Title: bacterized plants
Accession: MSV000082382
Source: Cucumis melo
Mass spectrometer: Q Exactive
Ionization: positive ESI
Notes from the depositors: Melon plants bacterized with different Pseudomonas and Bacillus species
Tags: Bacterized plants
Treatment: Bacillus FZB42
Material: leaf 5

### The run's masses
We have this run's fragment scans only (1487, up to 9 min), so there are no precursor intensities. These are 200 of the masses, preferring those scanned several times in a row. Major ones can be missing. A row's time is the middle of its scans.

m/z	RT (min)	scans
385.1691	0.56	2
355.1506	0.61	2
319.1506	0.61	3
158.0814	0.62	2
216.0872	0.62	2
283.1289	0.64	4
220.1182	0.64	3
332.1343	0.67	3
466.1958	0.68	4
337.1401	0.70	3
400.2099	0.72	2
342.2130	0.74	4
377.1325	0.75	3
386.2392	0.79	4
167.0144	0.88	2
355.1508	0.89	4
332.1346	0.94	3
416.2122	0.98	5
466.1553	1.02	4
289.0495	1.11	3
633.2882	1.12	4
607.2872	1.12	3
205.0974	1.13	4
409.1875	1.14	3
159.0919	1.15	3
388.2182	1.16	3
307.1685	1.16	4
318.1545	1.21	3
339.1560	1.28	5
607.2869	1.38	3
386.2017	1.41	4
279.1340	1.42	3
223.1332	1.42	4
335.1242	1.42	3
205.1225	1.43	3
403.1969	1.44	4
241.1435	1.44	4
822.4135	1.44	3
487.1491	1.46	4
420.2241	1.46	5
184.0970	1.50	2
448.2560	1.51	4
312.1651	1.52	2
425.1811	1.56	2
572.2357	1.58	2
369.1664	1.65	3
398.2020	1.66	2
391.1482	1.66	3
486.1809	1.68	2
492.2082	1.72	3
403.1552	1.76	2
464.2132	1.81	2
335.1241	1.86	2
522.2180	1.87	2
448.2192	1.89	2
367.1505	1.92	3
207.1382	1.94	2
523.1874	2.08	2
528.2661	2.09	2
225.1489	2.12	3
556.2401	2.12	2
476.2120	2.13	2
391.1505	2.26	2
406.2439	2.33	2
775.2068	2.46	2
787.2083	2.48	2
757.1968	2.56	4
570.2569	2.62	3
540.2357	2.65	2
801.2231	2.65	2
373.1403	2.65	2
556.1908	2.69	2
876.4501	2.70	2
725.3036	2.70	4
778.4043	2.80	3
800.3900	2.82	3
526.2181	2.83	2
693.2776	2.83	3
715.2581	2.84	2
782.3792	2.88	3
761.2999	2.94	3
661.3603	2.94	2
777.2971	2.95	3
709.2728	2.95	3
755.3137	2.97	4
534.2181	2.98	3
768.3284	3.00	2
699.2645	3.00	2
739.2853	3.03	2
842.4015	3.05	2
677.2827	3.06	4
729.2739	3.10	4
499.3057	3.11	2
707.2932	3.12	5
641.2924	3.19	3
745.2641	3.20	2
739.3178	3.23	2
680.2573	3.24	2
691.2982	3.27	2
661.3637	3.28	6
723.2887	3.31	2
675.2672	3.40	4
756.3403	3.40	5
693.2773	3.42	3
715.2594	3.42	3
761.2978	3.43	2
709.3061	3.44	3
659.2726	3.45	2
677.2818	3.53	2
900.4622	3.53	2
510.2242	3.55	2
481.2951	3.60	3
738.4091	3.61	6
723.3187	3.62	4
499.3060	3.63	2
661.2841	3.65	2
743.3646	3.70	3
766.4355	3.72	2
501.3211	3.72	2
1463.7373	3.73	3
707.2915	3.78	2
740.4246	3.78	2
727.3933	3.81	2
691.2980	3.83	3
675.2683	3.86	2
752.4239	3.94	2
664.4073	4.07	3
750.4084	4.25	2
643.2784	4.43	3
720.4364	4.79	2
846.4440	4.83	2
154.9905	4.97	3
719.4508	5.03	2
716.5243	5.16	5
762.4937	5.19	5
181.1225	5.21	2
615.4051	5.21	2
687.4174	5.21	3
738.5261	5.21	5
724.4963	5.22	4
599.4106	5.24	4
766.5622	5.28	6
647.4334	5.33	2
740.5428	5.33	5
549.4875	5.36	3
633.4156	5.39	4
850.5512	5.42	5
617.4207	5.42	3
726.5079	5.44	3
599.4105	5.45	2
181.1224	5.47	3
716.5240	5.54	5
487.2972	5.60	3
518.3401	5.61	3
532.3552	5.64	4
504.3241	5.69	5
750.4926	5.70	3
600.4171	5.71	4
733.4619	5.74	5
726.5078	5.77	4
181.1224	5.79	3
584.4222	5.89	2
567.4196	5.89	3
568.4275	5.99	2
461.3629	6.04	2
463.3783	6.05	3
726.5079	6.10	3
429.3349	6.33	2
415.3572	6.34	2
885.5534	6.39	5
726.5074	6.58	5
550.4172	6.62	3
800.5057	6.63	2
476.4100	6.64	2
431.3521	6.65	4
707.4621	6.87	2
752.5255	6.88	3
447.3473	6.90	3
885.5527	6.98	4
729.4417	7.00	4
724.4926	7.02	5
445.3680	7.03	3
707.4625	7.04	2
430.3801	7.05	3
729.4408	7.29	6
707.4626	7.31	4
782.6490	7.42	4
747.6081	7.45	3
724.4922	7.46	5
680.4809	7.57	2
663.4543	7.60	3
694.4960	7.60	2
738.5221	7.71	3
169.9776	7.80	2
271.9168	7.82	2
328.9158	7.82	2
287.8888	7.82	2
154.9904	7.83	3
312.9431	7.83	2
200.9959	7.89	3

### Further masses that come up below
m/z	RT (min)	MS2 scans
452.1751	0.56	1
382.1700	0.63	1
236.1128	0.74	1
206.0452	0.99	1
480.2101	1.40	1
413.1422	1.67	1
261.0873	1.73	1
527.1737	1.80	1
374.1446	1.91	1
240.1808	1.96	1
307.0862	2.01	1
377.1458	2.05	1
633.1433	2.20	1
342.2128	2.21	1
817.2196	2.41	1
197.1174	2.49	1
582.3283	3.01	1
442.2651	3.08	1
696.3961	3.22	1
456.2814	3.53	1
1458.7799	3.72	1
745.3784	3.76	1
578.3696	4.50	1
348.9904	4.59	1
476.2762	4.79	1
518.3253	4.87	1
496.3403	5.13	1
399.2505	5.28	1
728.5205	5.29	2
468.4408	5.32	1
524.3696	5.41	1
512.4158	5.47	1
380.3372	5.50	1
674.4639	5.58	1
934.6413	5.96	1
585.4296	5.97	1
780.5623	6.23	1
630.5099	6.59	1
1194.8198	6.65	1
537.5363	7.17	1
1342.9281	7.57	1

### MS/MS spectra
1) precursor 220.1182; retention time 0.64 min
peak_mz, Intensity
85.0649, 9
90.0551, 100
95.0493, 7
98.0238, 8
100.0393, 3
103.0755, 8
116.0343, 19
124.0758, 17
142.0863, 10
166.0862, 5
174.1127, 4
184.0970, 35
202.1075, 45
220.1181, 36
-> [M+H]+, C9H17NO5, C(C)(C)(CO)C(O)C(=O)NCCC(=O)O, pantothenic acid [level 2] Stereochemistry is not determined. Class: Organooxygen compounds.
Annotated peaks:
- m/z 220.1181 C9H18NO5+ (precursor)
- m/z 202.1075 C9H16NO4+
- m/z 184.0970 C9H14NO3+
- m/z 174.1127 C8H16NO3+
- m/z 166.0862 C9H12NO2+
- m/z 142.0863 C7H12NO2+
- m/z 124.0758 C7H10NO+
- m/z 116.0343 C4H6NO3+ (*C(=O)NCCC(=O)O)
- m/z 103.0755 C5H11O2+ (*C(O)C(C)(C)CO)
- m/z 100.0393 C4H6NO2+
- m/z 98.0238 C4H4NO2+
- m/z 95.0493 C6H7O+
- m/z 90.0551 C3H8NO2+
- m/z 85.0649 C5H9O+

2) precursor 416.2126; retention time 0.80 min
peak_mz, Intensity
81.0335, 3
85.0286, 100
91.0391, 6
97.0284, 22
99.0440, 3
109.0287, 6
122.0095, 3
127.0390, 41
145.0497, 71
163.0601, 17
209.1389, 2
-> [M+NH4]+ of C16H30O11; a weak lead is CCCCOC1OC(CO)C(OC2OC(CO)C(O)C(O)C2O)C(O)C1O or something close to it. Estimated probability 0.52.
Annotated peaks:
- m/z 163.0601 C6H11O5+
- m/z 145.0497 C6H9O4+
- m/z 127.0390 C6H7O3+
- m/z 109.0287 C6H5O2+
- m/z 97.0284 C5H5O2+
- m/z 91.0391 C3H7O3+
- m/z 85.0286 C4H5O2+
Possible structures for C16H30O11 [M+NH4]+ (probability):
- CCCCOC1OC(CO)C(OC2OC(CO)C(O)C(O)C2O)C(O)C1O, p=34%
- none of these, p=66%

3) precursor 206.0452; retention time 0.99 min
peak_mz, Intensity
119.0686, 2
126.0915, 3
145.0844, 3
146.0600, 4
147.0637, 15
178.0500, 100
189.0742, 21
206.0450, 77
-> Likely xanthurenic acid, O=C(O)c1cc(O)c2cccc(O)c2n1 (C10H7NO4, [M+H]+). Estimated probability 0.72. Likely class: Quinolines and derivatives.
Annotated peaks:
- m/z 206.0450 C10H8NO4+ (precursor)
- m/z 178.0500 C9H8NO3+
Possible structures for C10H7NO4 [M+H]+ (probability):
- xanthurenic acid, O=C(O)c1cc(O)c2cccc(O)c2n1, p=72%
- none of these, p=28%

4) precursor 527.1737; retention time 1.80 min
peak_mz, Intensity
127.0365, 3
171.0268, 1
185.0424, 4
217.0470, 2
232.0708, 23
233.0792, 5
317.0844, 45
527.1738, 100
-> [M+Na]+ of C22H32O13; a weak lead is COc1cc(C=CCO)cc(OC)c1OC1OC(CO)C(O)C(O)C1OC1OCC(O)(CO)C1O or something close to it. Estimated probability 0.51. Likely class: Organooxygen compounds.
Annotated peaks:
- m/z 527.1738 C22H32NaO13+ (precursor)
- m/z 317.0844 C11H18NaO9+
- m/z 233.0792 C11H14NaO4+
- m/z 232.0708 C11H13NaO4+•
- m/z 217.0470 C10H10NaO4+
- m/z 185.0424 C6H10NaO5+
- m/z 127.0365 C4H8NaO3+
Possible structures for C22H32O13 [M+Na]+ (probability):
- COc1cc(C=CCO)cc(OC)c1OC1OC(CO)C(O)C(O)C1OC1OCC(O)(CO)C1O, p=19%
- Tinosinen, COc1cc(C=CCO)cc(OC)c1OC1OC(CO)C(O)C(OC2OCC(O)(CO)C2O)C1O, p=16%
- COc1cc(C=CCO)cc(OC)c1OC1OC(CO)C(O)C(OC2OCC(O)(OC)C2O)C1O, p=4%
- none of these, p=61%

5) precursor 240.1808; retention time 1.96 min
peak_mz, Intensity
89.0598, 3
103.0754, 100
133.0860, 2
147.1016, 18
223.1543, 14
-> Tetraglyme, COCCOCCOCCOCCOC; C10H22O5, [M+NH4]+. No standard was run. Estimated probability 0.97. Likely class: Organooxygen compounds.
Annotated peaks:
- m/z 223.1543 C10H23O5+
- m/z 147.1016 C7H15O3+ (*CCOCCOCCOC)
- m/z 103.0754 C5H11O2+ (*CCOCCOC)
Possible structures for C10H22O5 [M+NH4]+ (probability):
- Tetraglyme, COCCOCCOCCOCCOC, p=97%
- none of these, p=3%

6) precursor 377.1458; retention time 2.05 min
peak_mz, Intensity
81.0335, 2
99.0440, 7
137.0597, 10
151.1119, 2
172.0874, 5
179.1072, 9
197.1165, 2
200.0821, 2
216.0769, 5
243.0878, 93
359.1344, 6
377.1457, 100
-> C17H20N4O6, [M+H]+: Riboflavin or an isomer (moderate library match). c1(C)cc2c(cc1C)nc1c(=O)[nH]c(=O)nc-1n2CC(O)C(O)C(O)CO. Class: Pteridines and derivatives.
Annotated peaks:
- m/z 377.1457 C17H21N4O6+ (precursor)
- m/z 359.1344 C17H19N4O5+
- m/z 243.0878 C12H11N4O2+
- m/z 216.0769 C11H10N3O2+
- m/z 200.0821 C11H10N3O+
- m/z 172.0874 C10H10N3+
- m/z 99.0440 C5H7O2+
- m/z 81.0335 C5H5O+

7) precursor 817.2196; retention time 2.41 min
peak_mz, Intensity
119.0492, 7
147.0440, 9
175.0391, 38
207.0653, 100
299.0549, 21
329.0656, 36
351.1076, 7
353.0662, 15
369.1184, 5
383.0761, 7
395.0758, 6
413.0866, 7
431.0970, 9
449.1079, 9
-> [M+H]+ of C38H40O20; a weak lead is 7-O-(6-sinapoylglucosyl)isoorientin, COc1cc(C=CC(=O)OCC2OC(Oc3cc4oc(-c5ccc(O)c(O)c5)cc(=O)c4c(O)c3C3OC(CO)C(O)C(O)C3O)C(O)C(O)C2O)cc(OC)c1O or something close to it. Estimated probability 0.53. Likely class: Flavonoids.
Annotated peaks:
- m/z 449.1079 C21H21O11+
- m/z 431.0970 C21H19O10+
- m/z 413.0866 C21H17O9+
- m/z 395.0758 C21H15O8+
- m/z 383.0761 C20H15O8+
- m/z 369.1184 C17H21O9+
- m/z 353.0662 C19H13O7+
- m/z 351.1076 C17H19O8+
- m/z 329.0656 C17H13O7+
- m/z 299.0549 C16H11O6+
- m/z 207.0653 C11H11O4+
- m/z 175.0391 C10H7O3+
- m/z 147.0440 C9H7O2+
- m/z 119.0492 C8H7O+
Possible structures for C38H40O20 [M+H]+ (probability):
- 7-O-(6-sinapoylglucosyl)isoorientin, COc1cc(C=CC(=O)OCC2OC(Oc3cc4oc(-c5ccc(O)c(O)c5)cc(=O)c4c(O)c3C3OC(CO)C(O)C(O)C3O)C(O)C(O)C2O)cc(OC)c1O, p=27%
- none of these, p=73%

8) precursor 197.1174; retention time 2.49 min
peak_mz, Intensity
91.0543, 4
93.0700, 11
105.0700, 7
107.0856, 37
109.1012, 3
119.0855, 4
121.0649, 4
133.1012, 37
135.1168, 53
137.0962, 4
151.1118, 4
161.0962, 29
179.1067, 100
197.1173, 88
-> Loliolide, C11H16O3, [M+H]+, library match (level 2). SMILES CC1(C)CC(O)CC2(C)OC(=O)C=C12. Class: Organoheterocyclic compounds / Benzofurans.
Annotated peaks:
- m/z 197.1173 C11H17O3+ (precursor)
- m/z 179.1067 C11H15O2+
- m/z 161.0962 C11H13O+
- m/z 151.1118 C10H15O+
- m/z 137.0962 C9H13O+
- m/z 135.1168 C10H15+
- m/z 133.1012 C10H13+
- m/z 121.0649 C8H9O+
- m/z 119.0855 C9H11+
- m/z 109.1012 C8H13+
- m/z 107.0856 C8H11+
- m/z 105.0700 C8H9+
- m/z 93.0700 C7H9+
- m/z 91.0543 C7H7+

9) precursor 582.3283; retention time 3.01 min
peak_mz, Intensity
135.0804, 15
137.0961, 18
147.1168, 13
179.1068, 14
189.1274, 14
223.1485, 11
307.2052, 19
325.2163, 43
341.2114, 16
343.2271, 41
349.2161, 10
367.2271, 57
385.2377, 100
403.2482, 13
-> [M+NH4]+ of C30H44O10; a weak lead is CC(=O)C1C(O)CC2(C)C3CC=C4C(CC(OC5OC(CO)C(O)C(O)C5O)C(=O)C4(C)C)C3(C)C(=O)CC12C or something close to it. Estimated probability 0.51. Likely class: Steroids and steroid derivatives.
Annotated peaks:
- m/z 403.2482 C24H35O5+
- m/z 385.2377 C24H33O4+
- m/z 343.2271 C22H31O3+
- m/z 341.2114 C22H29O3+
- m/z 325.2163 C22H29O2+
- m/z 307.2052 C22H27O+
- m/z 223.1485 C17H19+
- m/z 189.1274 C13H17O+
- m/z 179.1068 C11H15O2+
- m/z 147.1168 C11H15+
- m/z 137.0961 C9H13O+
- m/z 135.0804 C9H11O+
Possible structures for C30H44O10 [M+NH4]+ (probability):
- CC(=O)C1C(O)CC2(C)C3CC=C4C(CC(OC5OC(CO)C(O)C(O)C5O)C(=O)C4(C)C)C3(C)C(=O)CC12C, p=39%
- none of these, p=61%

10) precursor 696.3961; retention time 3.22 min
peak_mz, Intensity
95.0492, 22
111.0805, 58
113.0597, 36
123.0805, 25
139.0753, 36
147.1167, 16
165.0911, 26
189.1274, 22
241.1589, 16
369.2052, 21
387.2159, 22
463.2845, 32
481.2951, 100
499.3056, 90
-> [M+NH4]+ of C36H54O12. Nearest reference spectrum arvenin III, C(=CC(C)(C)O)C(=O)C(C)(O)C1C(O)CC2(C)C3CC=C4C(CC(OC5OC(CO)C(O)C(O)C5O)C(=O)C4(C)C)C3(C)C(=O)CC12C; the fit is partial, so an isomer is as likely. Belongs to Lipids and lipid-like molecules > Steroids and steroid derivatives.
Annotated peaks:
- m/z 499.3056 C30H43O6+
- m/z 387.2159 C23H31O5+
- m/z 369.2052 C23H29O4+
- m/z 241.1589 C17H21O+
- m/z 189.1274 C13H17O+
- m/z 147.1167 C11H15+
- m/z 139.0753 C8H11O2+
- m/z 123.0805 C8H11O+
- m/z 113.0597 C6H9O2+
- m/z 111.0805 C7H11O+
- m/z 95.0492 C6H7O+

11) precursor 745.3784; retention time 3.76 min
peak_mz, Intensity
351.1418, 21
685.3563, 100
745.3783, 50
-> [M+Na]+ of C38H58O13; probably Arvenin II, CC(=O)OC(C)(C)CCC(=O)C(C)(O)C1C(O)CC2(C)C3CC=C4C(CC(OC5OC(CO)C(O)C(O)C5O)C(=O)C4(C)C)C3(C)C(=O)CC12C or a near isomer. Estimated probability 0.79. Likely class: Steroids and steroid derivatives.
Annotated peaks:
- m/z 745.3783 C38H58NaO13+ (precursor)
- m/z 685.3563 C36H54NaO11+
- m/z 351.1418 C16H24NaO7+
Possible structures for C38H58O13 [M+Na]+ (probability):
- Arvenin II, CC(=O)OC(C)(C)CCC(=O)C(C)(O)C1C(O)CC2(C)C3CC=C4C(CC(OC5OC(CO)C(O)C(O)C5O)C(=O)C4(C)C)C3(C)C(=O)CC12C, p=45%
- none of these, p=55%

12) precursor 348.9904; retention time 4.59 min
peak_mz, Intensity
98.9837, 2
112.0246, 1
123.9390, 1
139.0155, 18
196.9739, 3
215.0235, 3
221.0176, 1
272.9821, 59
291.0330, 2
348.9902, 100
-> [M+Na]+ of C9H18Cl3O4P; probably Tris(1-chloro-2-propyl)phosphate, CC(CCl)OP(=O)(OC(C)CCl)OC(C)CCl or a near isomer. Estimated probability 0.76. Likely class: Organic phosphoric acids and derivatives.
Possible structures for C9H18Cl3O4P [M+Na]+ (probability):
- Tris(1-chloro-2-propyl)phosphate, CC(CCl)OP(=O)(OC(C)CCl)OC(C)CCl, p=48%
- Tris(3-chloropropyl) phosphate, O=P(OCCCCl)(OCCCCl)OCCCCl, p=7%
- bis(1-chloropropan-2-yl) 2-chloropropyl phosphate, CC(Cl)COP(=O)(OC(C)CCl)OC(C)CCl, p=6%
- Tris(2-chloropropyl) phosphate, CC(Cl)COP(=O)(OCC(C)Cl)OCC(C)Cl, p=6%
- none of these, p=33%

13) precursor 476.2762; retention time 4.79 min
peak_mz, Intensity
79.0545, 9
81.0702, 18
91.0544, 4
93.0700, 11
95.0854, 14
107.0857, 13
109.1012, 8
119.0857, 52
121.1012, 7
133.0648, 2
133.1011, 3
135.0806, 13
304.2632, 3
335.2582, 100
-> Fragments are those of a lysophosphatidylethanolamine. Mass fits LPE 18:3, C23H42NO7P, as [M+H]+. Double-bond position and branching are not determined.
Annotated peaks:
- m/z 335.2582 C21H35O3+
- m/z 135.0806 C9H11O+
- m/z 121.1012 C9H13+
- m/z 119.0857 C9H11+
- m/z 109.1012 C8H13+
- m/z 107.0857 C8H11+
- m/z 95.0854 C7H11+
- m/z 93.0700 C7H9+
- m/z 81.0702 C6H9+
- m/z 79.0545 C6H7+

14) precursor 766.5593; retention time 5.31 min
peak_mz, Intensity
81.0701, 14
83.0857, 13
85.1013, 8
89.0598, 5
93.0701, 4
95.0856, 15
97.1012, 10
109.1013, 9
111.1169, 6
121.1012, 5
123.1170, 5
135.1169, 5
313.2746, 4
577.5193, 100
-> Fragments are those of a phosphatidylglycerol (or its isomer BMP). Mass fits PG 34:1, C40H77O10P, as [M+NH4]+.
Annotated peaks:
- m/z 577.5193 C37H69O4+
- m/z 135.1169 C10H15+
- m/z 123.1170 C9H15+
- m/z 121.1012 C9H13+
- m/z 111.1169 C8H15+
- m/z 109.1013 C8H13+
- m/z 97.1012 C7H13+
- m/z 95.0856 C7H11+
- m/z 93.0701 C7H9+
- m/z 85.1013 C6H13+
- m/z 83.0857 C6H11+
- m/z 81.0701 C6H9+

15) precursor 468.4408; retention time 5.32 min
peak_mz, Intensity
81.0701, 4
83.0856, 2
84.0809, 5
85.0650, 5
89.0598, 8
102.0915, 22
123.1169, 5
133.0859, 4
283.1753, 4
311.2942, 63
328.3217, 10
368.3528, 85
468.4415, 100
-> [M+H]+ of C29H57NO3; probably CCCCCCCCCCCCCCCCCC(=O)OCCN1C(C)(C)CC(O)CC1(C)C or a near isomer. Estimated probability 0.70. Likely class: Fatty Acyls.
Annotated peaks:
- m/z 468.4415 C29H58NO3+ (precursor)
- m/z 368.3528 C23H46NO2+
- m/z 328.3217 C20H42NO2+
- m/z 311.2942 C20H39O2+
- m/z 123.1169 C9H15+
- m/z 102.0915 C5H12NO+
- m/z 85.0650 C5H9O+
- m/z 84.0809 C5H10N+
- m/z 81.0701 C6H9+

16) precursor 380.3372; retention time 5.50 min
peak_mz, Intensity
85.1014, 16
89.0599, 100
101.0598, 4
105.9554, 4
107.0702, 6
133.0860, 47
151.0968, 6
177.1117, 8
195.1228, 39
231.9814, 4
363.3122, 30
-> [M+NH4]+ of C20H42O5; probably 3,6,9,12-Tetraoxatetracosan-1-ol, CCCCCCCCCCCCOCCOCCOCCOCCO or a near isomer. Estimated probability 0.82. Likely class: Organooxygen compounds.
Annotated peaks:
- m/z 195.1228 C8H19O5+
- m/z 151.0968 C6H15O4+
- m/z 107.0702 C4H11O3+
- m/z 101.0598 C5H9O2+
- m/z 85.1014 C6H13+

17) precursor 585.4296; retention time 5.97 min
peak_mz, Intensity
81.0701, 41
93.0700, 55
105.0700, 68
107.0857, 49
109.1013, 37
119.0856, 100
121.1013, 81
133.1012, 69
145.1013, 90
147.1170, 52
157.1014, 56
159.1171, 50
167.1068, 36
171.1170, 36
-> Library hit: Antheraxanthin; C40H56O3; [M+H]+; CC(C=CC=C(C)C=CC1=C(C)CC(O)CC1(C)C)=CC=CC=C(C)C=CC=C(C)C=CC12OC1(C)CC(O)CC2(C)C. Isomers are not excluded. Compound class: Prenol lipids.
Annotated peaks:
- m/z 171.1170 C13H15+
- m/z 159.1171 C12H15+
- m/z 157.1014 C12H13+
- m/z 147.1170 C11H15+
- m/z 145.1013 C11H13+
- m/z 133.1012 C10H13+
- m/z 121.1013 C9H13+
- m/z 119.0856 C9H11+
- m/z 109.1013 C8H13+
- m/z 107.0857 C8H11+
- m/z 105.0700 C8H9+
- m/z 93.0700 C7H9+

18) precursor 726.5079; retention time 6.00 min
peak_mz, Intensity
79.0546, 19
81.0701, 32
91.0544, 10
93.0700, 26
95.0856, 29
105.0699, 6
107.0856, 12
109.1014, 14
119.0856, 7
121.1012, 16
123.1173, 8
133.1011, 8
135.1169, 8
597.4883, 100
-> [M+NH4]+ of C40H69O8P; a weak lead is CCC=CCC=CCC=CCCCCCCCC(=O)OC(COC(=O)CCCCCCCC=CCC=CCCCCC)COP(=O)(O)OC or something close to it. Estimated probability 0.66. Likely class: Glycerophospholipids.
Annotated peaks:
- m/z 597.4883 C39H65O4+
- m/z 135.1169 C10H15+
- m/z 133.1011 C10H13+
- m/z 123.1173 C9H15+
- m/z 121.1012 C9H13+
- m/z 119.0856 C9H11+
- m/z 109.1014 C8H13+
- m/z 107.0856 C8H11+
- m/z 105.0699 C8H9+
- m/z 95.0856 C7H11+
- m/z 93.0700 C7H9+
- m/z 91.0544 C7H7+
- m/z 81.0701 C6H9+
- m/z 79.0546 C6H7+

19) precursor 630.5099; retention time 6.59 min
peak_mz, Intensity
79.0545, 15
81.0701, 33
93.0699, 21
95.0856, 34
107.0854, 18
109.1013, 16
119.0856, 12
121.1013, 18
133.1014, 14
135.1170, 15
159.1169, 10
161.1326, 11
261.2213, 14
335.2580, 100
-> diacylglycerol; DG 18:3_18:3; C39H64O5; [M+NH4]+.
Annotated peaks:
- m/z 335.2580 C21H35O3+
- m/z 261.2213 C18H29O+
- m/z 161.1326 C12H17+
- m/z 159.1169 C12H15+
- m/z 135.1170 C10H15+
- m/z 133.1014 C10H13+
- m/z 121.1013 C9H13+
- m/z 119.0856 C9H11+
- m/z 109.1013 C8H13+
- m/z 107.0854 C8H11+
- m/z 95.0856 C7H11+
- m/z 93.0699 C7H9+
- m/z 81.0701 C6H9+
- m/z 79.0545 C6H7+

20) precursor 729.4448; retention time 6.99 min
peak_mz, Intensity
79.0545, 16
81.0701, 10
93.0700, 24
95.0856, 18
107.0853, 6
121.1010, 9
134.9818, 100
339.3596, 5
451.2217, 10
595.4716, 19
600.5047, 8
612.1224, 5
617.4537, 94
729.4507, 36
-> [M+Na]+ of C40H67O8P; probably CCC=CCC=CCC=CCCCCCCCC(=O)OCC(COP(=O)(O)OC)OC(=O)CCCCCCCC=CCC=CCC=CCC or a near isomer. Estimated probability 0.86. Likely class: Glycerophospholipids. This scan alone may not settle the call.
Annotated peaks:
- m/z 729.4507 C40H67NaO8P+ (precursor)
- m/z 451.2217 C22H37NaO6P+
- m/z 134.9818 CH5NaO4P+
- m/z 121.1010 C9H13+
- m/z 107.0853 C8H11+
- m/z 95.0856 C7H11+
- m/z 93.0700 C7H9+
- m/z 81.0701 C6H9+
- m/z 79.0545 C6H7+
Possible structures for C40H67O8P [M+Na]+ (probability):
- CCC=CCC=CCC=CCCCCCCCC(=O)OCC(COP(=O)(O)OC)OC(=O)CCCCCCCC=CCC=CCC=CCC, p=42%
- CCC=CCC=CCC=CCC=CCCCCCCC(=O)OC(COC(=O)CCCCCCCC=CCC=CCCC)COP(=O)(O)OC, p=6%
- none of these, p=52%

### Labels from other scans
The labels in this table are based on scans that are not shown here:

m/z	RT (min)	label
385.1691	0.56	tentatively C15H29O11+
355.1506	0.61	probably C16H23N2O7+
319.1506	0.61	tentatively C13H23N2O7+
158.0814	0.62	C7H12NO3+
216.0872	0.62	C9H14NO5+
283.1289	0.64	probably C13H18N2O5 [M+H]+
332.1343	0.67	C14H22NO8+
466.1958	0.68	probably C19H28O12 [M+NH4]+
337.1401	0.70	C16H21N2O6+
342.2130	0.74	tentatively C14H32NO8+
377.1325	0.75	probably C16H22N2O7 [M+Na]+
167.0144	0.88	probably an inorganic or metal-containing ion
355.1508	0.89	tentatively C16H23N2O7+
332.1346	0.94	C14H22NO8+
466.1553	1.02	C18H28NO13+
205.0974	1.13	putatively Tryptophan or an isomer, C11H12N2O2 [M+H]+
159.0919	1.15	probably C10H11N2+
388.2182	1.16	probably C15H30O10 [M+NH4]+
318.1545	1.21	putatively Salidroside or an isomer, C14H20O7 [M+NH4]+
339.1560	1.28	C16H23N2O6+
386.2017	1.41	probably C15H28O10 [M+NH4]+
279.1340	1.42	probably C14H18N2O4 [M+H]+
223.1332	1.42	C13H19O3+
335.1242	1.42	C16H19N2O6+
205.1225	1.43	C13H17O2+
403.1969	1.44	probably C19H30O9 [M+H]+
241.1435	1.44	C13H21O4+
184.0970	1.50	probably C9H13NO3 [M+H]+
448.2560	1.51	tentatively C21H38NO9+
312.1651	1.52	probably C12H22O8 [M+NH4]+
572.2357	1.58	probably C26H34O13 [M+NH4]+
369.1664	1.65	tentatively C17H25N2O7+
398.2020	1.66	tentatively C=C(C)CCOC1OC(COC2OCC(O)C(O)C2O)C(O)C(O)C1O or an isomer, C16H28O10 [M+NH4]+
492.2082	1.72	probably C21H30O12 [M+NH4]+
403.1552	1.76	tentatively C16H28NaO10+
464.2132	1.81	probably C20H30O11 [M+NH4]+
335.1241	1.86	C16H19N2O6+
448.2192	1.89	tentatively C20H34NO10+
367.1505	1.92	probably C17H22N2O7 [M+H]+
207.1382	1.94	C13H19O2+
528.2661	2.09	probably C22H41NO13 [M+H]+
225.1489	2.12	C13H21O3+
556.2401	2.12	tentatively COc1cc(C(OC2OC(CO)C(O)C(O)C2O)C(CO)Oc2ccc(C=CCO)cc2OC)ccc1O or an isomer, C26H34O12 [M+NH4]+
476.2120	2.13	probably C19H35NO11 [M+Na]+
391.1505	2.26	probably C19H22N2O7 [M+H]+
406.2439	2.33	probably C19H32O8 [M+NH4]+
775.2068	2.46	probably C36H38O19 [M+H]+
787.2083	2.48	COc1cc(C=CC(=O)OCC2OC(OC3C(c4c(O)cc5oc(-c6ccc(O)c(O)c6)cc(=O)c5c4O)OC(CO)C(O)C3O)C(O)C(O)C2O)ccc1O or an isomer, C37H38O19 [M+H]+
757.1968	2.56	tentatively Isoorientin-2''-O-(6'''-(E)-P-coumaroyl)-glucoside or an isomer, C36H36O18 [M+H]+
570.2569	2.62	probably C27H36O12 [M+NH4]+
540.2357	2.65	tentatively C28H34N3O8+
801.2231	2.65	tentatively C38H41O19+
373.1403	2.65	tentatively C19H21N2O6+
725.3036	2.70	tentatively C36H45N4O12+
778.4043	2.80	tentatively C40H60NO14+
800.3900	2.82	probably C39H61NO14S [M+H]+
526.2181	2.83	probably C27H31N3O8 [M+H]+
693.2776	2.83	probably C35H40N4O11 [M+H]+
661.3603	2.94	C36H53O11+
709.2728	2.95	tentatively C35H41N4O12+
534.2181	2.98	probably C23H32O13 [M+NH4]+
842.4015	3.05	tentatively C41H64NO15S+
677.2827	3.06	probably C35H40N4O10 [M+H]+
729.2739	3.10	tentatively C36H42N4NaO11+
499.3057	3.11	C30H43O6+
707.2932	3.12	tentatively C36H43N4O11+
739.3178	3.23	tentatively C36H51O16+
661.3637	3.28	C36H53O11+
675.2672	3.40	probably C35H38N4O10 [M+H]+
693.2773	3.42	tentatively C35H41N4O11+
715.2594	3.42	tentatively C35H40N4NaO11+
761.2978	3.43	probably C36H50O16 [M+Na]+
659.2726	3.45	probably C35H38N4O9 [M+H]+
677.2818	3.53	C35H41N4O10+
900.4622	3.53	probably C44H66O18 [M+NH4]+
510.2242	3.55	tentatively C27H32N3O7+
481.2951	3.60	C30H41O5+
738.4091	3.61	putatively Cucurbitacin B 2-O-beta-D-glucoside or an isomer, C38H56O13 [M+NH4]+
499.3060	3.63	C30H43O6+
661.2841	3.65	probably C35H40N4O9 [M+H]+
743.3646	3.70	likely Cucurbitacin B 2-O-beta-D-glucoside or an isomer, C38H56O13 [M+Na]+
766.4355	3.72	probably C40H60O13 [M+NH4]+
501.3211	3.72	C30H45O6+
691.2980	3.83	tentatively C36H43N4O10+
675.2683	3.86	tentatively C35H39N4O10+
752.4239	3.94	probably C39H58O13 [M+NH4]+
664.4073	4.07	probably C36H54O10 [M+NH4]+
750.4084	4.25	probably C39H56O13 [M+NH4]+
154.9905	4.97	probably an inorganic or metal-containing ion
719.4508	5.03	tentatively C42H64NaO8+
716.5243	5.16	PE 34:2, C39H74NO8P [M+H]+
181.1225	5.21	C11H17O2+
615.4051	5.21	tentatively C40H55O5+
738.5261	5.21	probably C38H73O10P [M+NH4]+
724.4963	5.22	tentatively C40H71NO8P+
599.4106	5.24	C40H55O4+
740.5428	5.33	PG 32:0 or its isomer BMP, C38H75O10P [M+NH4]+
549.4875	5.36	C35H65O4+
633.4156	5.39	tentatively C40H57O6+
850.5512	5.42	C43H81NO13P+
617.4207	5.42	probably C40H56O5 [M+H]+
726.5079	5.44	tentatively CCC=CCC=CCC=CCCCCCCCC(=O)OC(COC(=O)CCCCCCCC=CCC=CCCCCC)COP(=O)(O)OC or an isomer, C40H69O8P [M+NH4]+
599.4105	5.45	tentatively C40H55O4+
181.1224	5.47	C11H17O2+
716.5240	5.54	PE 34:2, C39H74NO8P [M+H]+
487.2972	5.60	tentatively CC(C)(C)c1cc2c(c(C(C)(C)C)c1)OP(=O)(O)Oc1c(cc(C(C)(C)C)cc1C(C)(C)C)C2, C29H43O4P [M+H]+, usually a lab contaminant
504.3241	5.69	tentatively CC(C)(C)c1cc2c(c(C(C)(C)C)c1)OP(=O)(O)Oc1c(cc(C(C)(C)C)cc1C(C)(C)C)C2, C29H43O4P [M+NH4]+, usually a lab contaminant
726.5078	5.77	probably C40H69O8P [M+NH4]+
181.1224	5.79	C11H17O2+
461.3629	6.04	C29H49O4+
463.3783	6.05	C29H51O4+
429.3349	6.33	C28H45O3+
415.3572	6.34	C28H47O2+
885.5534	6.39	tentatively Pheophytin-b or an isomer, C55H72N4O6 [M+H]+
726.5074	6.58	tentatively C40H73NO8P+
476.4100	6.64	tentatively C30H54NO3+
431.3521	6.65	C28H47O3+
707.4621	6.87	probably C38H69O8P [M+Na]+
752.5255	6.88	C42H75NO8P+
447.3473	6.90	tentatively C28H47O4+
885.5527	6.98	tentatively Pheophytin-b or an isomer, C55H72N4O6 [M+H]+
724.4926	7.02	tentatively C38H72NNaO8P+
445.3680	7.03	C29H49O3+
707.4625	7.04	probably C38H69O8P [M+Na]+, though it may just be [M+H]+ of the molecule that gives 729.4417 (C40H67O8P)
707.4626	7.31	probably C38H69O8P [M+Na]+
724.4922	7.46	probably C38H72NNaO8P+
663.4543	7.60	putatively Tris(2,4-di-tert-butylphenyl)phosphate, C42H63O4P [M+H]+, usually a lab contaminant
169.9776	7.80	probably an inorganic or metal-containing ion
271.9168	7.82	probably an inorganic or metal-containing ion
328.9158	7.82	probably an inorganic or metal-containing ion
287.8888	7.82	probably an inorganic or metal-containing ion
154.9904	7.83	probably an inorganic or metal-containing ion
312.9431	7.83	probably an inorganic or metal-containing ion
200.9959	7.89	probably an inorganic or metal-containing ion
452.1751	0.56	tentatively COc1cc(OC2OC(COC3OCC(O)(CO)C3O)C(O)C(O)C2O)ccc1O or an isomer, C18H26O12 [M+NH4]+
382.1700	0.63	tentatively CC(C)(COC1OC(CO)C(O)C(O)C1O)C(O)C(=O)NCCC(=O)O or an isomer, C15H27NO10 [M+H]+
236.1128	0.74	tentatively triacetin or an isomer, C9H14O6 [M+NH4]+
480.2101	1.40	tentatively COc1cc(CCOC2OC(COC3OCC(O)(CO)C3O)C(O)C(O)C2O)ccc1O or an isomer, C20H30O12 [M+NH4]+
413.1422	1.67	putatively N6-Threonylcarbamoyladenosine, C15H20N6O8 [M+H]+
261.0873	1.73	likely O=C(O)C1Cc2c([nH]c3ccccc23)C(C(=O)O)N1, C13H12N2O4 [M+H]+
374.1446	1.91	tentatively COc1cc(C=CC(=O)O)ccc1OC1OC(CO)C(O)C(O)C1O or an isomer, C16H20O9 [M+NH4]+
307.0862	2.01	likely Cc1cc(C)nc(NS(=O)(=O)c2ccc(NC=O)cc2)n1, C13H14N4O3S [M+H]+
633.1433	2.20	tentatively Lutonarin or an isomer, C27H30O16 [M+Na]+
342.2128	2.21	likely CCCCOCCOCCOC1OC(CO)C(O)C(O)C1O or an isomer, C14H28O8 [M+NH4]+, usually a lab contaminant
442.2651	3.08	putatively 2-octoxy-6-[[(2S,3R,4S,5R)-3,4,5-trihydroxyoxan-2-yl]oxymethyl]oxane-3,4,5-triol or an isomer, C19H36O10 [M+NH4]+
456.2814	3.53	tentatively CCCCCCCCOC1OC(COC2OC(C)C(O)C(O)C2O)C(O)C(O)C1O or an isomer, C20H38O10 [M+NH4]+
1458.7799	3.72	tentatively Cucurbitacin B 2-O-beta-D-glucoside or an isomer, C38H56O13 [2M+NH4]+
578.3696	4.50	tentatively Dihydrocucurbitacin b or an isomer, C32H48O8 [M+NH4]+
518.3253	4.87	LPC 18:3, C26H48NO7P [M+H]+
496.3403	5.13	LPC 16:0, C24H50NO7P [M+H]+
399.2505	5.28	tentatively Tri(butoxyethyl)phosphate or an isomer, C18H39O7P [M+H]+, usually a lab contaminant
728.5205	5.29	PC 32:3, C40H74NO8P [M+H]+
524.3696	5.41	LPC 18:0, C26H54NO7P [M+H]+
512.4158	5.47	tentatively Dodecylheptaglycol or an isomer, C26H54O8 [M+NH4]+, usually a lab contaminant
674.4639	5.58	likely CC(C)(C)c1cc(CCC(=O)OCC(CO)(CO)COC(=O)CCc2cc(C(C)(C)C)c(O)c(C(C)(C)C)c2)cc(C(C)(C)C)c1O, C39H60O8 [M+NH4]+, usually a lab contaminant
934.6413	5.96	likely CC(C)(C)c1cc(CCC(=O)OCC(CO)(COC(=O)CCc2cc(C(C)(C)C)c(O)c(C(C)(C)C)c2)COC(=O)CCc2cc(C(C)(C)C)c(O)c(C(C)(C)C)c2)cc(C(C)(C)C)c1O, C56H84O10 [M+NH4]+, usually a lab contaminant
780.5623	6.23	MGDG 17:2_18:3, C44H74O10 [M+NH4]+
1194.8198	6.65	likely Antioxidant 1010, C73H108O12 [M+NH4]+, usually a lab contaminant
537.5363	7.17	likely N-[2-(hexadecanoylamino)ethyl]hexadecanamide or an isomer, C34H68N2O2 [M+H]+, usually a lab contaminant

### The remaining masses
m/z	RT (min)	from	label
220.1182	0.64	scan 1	putatively pantothenic acid, C9H17NO5 [M+H]+
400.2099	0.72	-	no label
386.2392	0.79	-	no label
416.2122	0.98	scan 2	tentatively CCCCOC1OC(CO)C(OC2OC(CO)C(O)C(O)C2O)C(O)C1O or an isomer, C16H30O11 [M+NH4]+
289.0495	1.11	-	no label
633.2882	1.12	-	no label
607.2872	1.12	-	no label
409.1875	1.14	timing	probably [2M+H]+ of the molecule that gives 205.0974 (putatively Tryptophan or an isomer)
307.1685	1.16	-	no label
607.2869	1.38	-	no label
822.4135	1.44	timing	probably [2M+NH4]+ of the molecule that gives 403.1969 (C19H30O9)
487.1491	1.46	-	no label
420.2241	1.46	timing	probably [M+NH4]+ of the molecule that gives 403.1969 (C19H30O9)
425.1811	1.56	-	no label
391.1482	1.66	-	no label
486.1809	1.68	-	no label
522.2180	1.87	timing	probably [M+NH4]+ of the molecule that gives 527.1737 (C22H32O13)
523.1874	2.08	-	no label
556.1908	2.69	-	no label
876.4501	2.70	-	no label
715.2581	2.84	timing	probably [M+Na]+ of the molecule that gives 693.2776 (C35H40N4O11)
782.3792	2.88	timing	probably [M+H-H2O]+ of the molecule that gives 800.3900 (C39H61NO14S)
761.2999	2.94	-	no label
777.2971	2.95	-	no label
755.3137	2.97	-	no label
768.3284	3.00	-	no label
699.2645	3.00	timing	probably [M+Na]+ of the molecule that gives 677.2827 (C35H40N4O10)
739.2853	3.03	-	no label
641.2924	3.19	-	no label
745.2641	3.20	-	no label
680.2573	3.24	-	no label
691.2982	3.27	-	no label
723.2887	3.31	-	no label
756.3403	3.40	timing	probably [M+NH4]+ of the molecule that gives 761.2978 (C36H50O16)
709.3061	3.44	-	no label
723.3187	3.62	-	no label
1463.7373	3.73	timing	probably [2M+Na]+ of the molecule that gives 743.3646 (likely Cucurbitacin B 2-O-beta-D-glucoside or an isomer)
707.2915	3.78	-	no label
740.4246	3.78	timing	probably [M+NH4]+ of the molecule that gives 745.3784 (likely Arvenin II or an isomer)
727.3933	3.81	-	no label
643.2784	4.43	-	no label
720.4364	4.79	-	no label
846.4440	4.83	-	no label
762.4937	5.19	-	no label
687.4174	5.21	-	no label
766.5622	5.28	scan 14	PG 34:1 or its isomer BMP, C40H77O10P [M+NH4]+
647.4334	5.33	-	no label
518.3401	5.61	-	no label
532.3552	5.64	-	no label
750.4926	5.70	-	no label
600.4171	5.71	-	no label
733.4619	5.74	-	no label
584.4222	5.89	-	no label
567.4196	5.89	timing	probably [M+H-H2O]+ of the molecule that gives 585.4296 (putatively Antheraxanthin)
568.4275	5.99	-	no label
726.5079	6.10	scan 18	tentatively CCC=CCC=CCC=CCCCCCCCC(=O)OC(COC(=O)CCCCCCCC=CCC=CCCCCC)COP(=O)(O)OC or an isomer, C40H69O8P [M+NH4]+
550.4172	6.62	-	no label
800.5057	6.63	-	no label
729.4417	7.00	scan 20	likely CCC=CCC=CCC=CCCCCCCCC(=O)OCC(COP(=O)(O)OC)OC(=O)CCCCCCCC=CCC=CCC=CCC or an isomer, C40H67O8P [M+Na]+
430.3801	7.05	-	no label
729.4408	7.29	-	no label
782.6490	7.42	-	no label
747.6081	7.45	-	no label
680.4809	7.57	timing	probably [M+NH4]+ of the molecule that gives 663.4543 (putatively Tris(2,4-di-tert-butylphenyl)phosphate), usually a lab contaminant
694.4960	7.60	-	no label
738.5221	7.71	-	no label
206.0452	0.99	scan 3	likely xanthurenic acid, C10H7NO4 [M+H]+
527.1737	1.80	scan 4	tentatively COc1cc(C=CCO)cc(OC)c1OC1OC(CO)C(O)C(O)C1OC1OCC(O)(CO)C1O or an isomer, C22H32O13 [M+Na]+
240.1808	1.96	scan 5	Tetraglyme, C10H22O5 [M+NH4]+, usually a lab contaminant
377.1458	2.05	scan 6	tentatively Riboflavin or an isomer, C17H20N4O6 [M+H]+
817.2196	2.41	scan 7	tentatively 7-O-(6-sinapoylglucosyl)isoorientin or an isomer, C38H40O20 [M+H]+
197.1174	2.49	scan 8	putatively Loliolide, C11H16O3 [M+H]+
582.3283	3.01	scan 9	tentatively CC(=O)C1C(O)CC2(C)C3CC=C4C(CC(OC5OC(CO)C(O)C(O)C5O)C(=O)C4(C)C)C3(C)C(=O)CC12C or an isomer, C30H44O10 [M+NH4]+
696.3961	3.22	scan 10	tentatively arvenin III or an isomer, C36H54O12 [M+NH4]+
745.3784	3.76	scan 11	likely Arvenin II or an isomer, C38H58O13 [M+Na]+
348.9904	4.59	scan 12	likely Tris(1-chloro-2-propyl)phosphate or an isomer, C9H18Cl3O4P [M+Na]+, usually a lab contaminant
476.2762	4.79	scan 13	LPE 18:3, C23H42NO7P [M+H]+
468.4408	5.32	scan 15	likely CCCCCCCCCCCCCCCCCC(=O)OCCN1C(C)(C)CC(O)CC1(C)C or an isomer, C29H57NO3 [M+H]+, usually a lab contaminant
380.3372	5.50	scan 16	likely 3,6,9,12-Tetraoxatetracosan-1-ol or an isomer, C20H42O5 [M+NH4]+, usually a lab contaminant
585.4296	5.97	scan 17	putatively Antheraxanthin, C40H56O3 [M+H]+
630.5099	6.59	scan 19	DG 18:3_18:3, C39H64O5 [M+NH4]+
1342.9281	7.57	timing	probably [2M+NH4]+ of the molecule that gives 663.4543 (putatively Tris(2,4-di-tert-butylphenyl)phosphate), usually a lab contaminant

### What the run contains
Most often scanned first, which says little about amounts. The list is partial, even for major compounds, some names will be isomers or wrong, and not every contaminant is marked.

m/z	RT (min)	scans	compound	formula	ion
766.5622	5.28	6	PG 34:1 or its isomer BMP	C40H77O10P	[M+NH4]+
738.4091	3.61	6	putatively Cucurbitacin B 2-O-beta-D-glucoside or an isomer	C38H56O13	[M+NH4]+
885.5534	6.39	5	tentatively Pheophytin-b or an isomer	C55H72N4O6	[M+H]+
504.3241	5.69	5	tentatively CC(C)(C)c1cc2c(c(C(C)(C)C)c1)OP(=O)(O)Oc1c(cc(C(C)(C)C)cc1C(C)(C)C)C2, usually a lab contaminant	C29H43O4P	[M+NH4]+
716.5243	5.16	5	PE 34:2	C39H74NO8P	[M+H]+
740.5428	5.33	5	PG 32:0 or its isomer BMP	C38H75O10P	[M+NH4]+
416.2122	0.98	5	tentatively CCCCOC1OC(CO)C(OC2OC(CO)C(O)C(O)C2O)C(O)C1O or an isomer	C16H30O11	[M+NH4]+
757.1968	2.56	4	tentatively Isoorientin-2''-O-(6'''-(E)-P-coumaroyl)-glucoside or an isomer	C36H36O18	[M+H]+
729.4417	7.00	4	likely CCC=CCC=CCC=CCCCCCCCC(=O)OCC(COP(=O)(O)OC)OC(=O)CCCCCCCC=CCC=CCC=CCC or an isomer	C40H67O8P	[M+Na]+
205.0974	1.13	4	putatively Tryptophan or an isomer	C11H12N2O2	[M+H]+
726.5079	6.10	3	tentatively CCC=CCC=CCC=CCCCCCCCC(=O)OC(COC(=O)CCCCCCCC=CCC=CCCCCC)COP(=O)(O)OC or an isomer	C40H69O8P	[M+NH4]+
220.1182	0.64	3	putatively pantothenic acid	C9H17NO5	[M+H]+
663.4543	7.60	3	putatively Tris(2,4-di-tert-butylphenyl)phosphate, usually a lab contaminant	C42H63O4P	[M+H]+
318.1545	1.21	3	putatively Salidroside or an isomer	C14H20O7	[M+NH4]+
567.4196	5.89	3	putatively Antheraxanthin	C40H56O3	probably [M+H-H2O]+
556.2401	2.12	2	tentatively COc1cc(C(OC2OC(CO)C(O)C(O)C2O)C(CO)Oc2ccc(C=CCO)cc2OC)ccc1O or an isomer	C26H34O12	[M+NH4]+
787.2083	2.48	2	COc1cc(C=CC(=O)OCC2OC(OC3C(c4c(O)cc5oc(-c6ccc(O)c(O)c6)cc(=O)c5c4O)OC(CO)C(O)C3O)C(O)C(O)C2O)ccc1O or an isomer	C37H38O19	[M+H]+
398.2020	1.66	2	tentatively C=C(C)CCOC1OC(COC2OCC(O)C(O)C2O)C(O)C(O)C1O or an isomer	C16H28O10	[M+NH4]+
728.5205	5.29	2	PC 32:3	C40H74NO8P	[M+H]+
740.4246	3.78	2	likely Arvenin II or an isomer	C38H58O13	probably [M+NH4]+
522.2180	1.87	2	tentatively COc1cc(C=CCO)cc(OC)c1OC1OC(CO)C(O)C(O)C1OC1OCC(O)(CO)C1O or an isomer	C22H32O13	probably [M+NH4]+
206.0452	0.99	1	likely xanthurenic acid	C10H7NO4	[M+H]+
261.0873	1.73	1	likely O=C(O)C1Cc2c([nH]c3ccccc23)C(C(=O)O)N1	C13H12N2O4	[M+H]+
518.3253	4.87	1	LPC 18:3	C26H48NO7P	[M+H]+
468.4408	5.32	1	likely CCCCCCCCCCCCCCCCCC(=O)OCCN1C(C)(C)CC(O)CC1(C)C or an isomer, usually a lab contaminant	C29H57NO3	[M+H]+
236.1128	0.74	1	tentatively triacetin or an isomer	C9H14O6	[M+NH4]+
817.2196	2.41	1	tentatively 7-O-(6-sinapoylglucosyl)isoorientin or an isomer	C38H40O20	[M+H]+
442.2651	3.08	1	putatively 2-octoxy-6-[[(2S,3R,4S,5R)-3,4,5-trihydroxyoxan-2-yl]oxymethyl]oxane-3,4,5-triol or an isomer	C19H36O10	[M+NH4]+
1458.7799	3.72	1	tentatively Cucurbitacin B 2-O-beta-D-glucoside or an isomer	C38H56O13	[2M+NH4]+
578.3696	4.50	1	tentatively Dihydrocucurbitacin b or an isomer	C32H48O8	[M+NH4]+
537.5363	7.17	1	likely N-[2-(hexadecanoylamino)ethyl]hexadecanamide or an isomer, usually a lab contaminant	C34H68N2O2	[M+H]+
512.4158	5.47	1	tentatively Dodecylheptaglycol or an isomer, usually a lab contaminant	C26H54O8	[M+NH4]+
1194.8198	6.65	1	likely Antioxidant 1010, usually a lab contaminant	C73H108O12	[M+NH4]+
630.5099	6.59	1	DG 18:3_18:3	C39H64O5	[M+NH4]+
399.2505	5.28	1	tentatively Tri(butoxyethyl)phosphate or an isomer, usually a lab contaminant	C18H39O7P	[M+H]+
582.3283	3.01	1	tentatively CC(=O)C1C(O)CC2(C)C3CC=C4C(CC(OC5OC(CO)C(O)C(O)C5O)C(=O)C4(C)C)C3(C)C(=O)CC12C or an isomer	C30H44O10	[M+NH4]+
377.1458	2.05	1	tentatively Riboflavin or an isomer	C17H20N4O6	[M+H]+
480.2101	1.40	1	tentatively COc1cc(CCOC2OC(COC3OCC(O)(CO)C3O)C(O)C(O)C2O)ccc1O or an isomer	C20H30O12	[M+NH4]+
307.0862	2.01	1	likely Cc1cc(C)nc(NS(=O)(=O)c2ccc(NC=O)cc2)n1	C13H14N4O3S	[M+H]+
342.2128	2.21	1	likely CCCCOCCOCCOC1OC(CO)C(O)C(O)C1O or an isomer, usually a lab contaminant	C14H28O8	[M+NH4]+
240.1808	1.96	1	Tetraglyme, usually a lab contaminant	C10H22O5	[M+NH4]+
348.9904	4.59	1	likely Tris(1-chloro-2-propyl)phosphate or an isomer, usually a lab contaminant	C9H18Cl3O4P	[M+Na]+
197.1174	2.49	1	putatively Loliolide	C11H16O3	[M+H]+
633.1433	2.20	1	tentatively Lutonarin or an isomer	C27H30O16	[M+Na]+
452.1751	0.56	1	tentatively COc1cc(OC2OC(COC3OCC(O)(CO)C3O)C(O)C(O)C2O)ccc1O or an isomer	C18H26O12	[M+NH4]+
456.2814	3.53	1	tentatively CCCCCCCCOC1OC(COC2OC(C)C(O)C(O)C2O)C(O)C(O)C1O or an isomer	C20H38O10	[M+NH4]+
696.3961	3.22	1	tentatively arvenin III or an isomer	C36H54O12	[M+NH4]+
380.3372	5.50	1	likely 3,6,9,12-Tetraoxatetracosan-1-ol or an isomer, usually a lab contaminant	C20H42O5	[M+NH4]+
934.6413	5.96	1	likely CC(C)(C)c1cc(CCC(=O)OCC(CO)(COC(=O)CCc2cc(C(C)(C)C)c(O)c(C(C)(C)C)c2)COC(=O)CCc2cc(C(C)(C)C)c(O)c(C(C)(C)C)c2)cc(C(C)(C)C)c1O, usually a lab contaminant	C56H84O10	[M+NH4]+
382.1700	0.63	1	tentatively CC(C)(COC1OC(CO)C(O)C(O)C1O)C(O)C(=O)NCCC(=O)O or an isomer	C15H27NO10	[M+H]+
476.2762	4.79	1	LPE 18:3	C23H42NO7P	[M+H]+
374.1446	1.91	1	tentatively COc1cc(C=CC(=O)O)ccc1OC1OC(CO)C(O)C(O)C1O or an isomer	C16H20O9	[M+NH4]+
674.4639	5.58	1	likely CC(C)(C)c1cc(CCC(=O)OCC(CO)(CO)COC(=O)CCc2cc(C(C)(C)C)c(O)c(C(C)(C)C)c2)cc(C(C)(C)C)c1O, usually a lab contaminant	C39H60O8	[M+NH4]+
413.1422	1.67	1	putatively N6-Threonylcarbamoyladenosine	C15H20N6O8	[M+H]+
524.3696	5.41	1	LPC 18:0	C26H54NO7P	[M+H]+
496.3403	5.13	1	LPC 16:0	C24H50NO7P	[M+H]+
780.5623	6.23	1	MGDG 17:2_18:3	C44H74O10	[M+NH4]+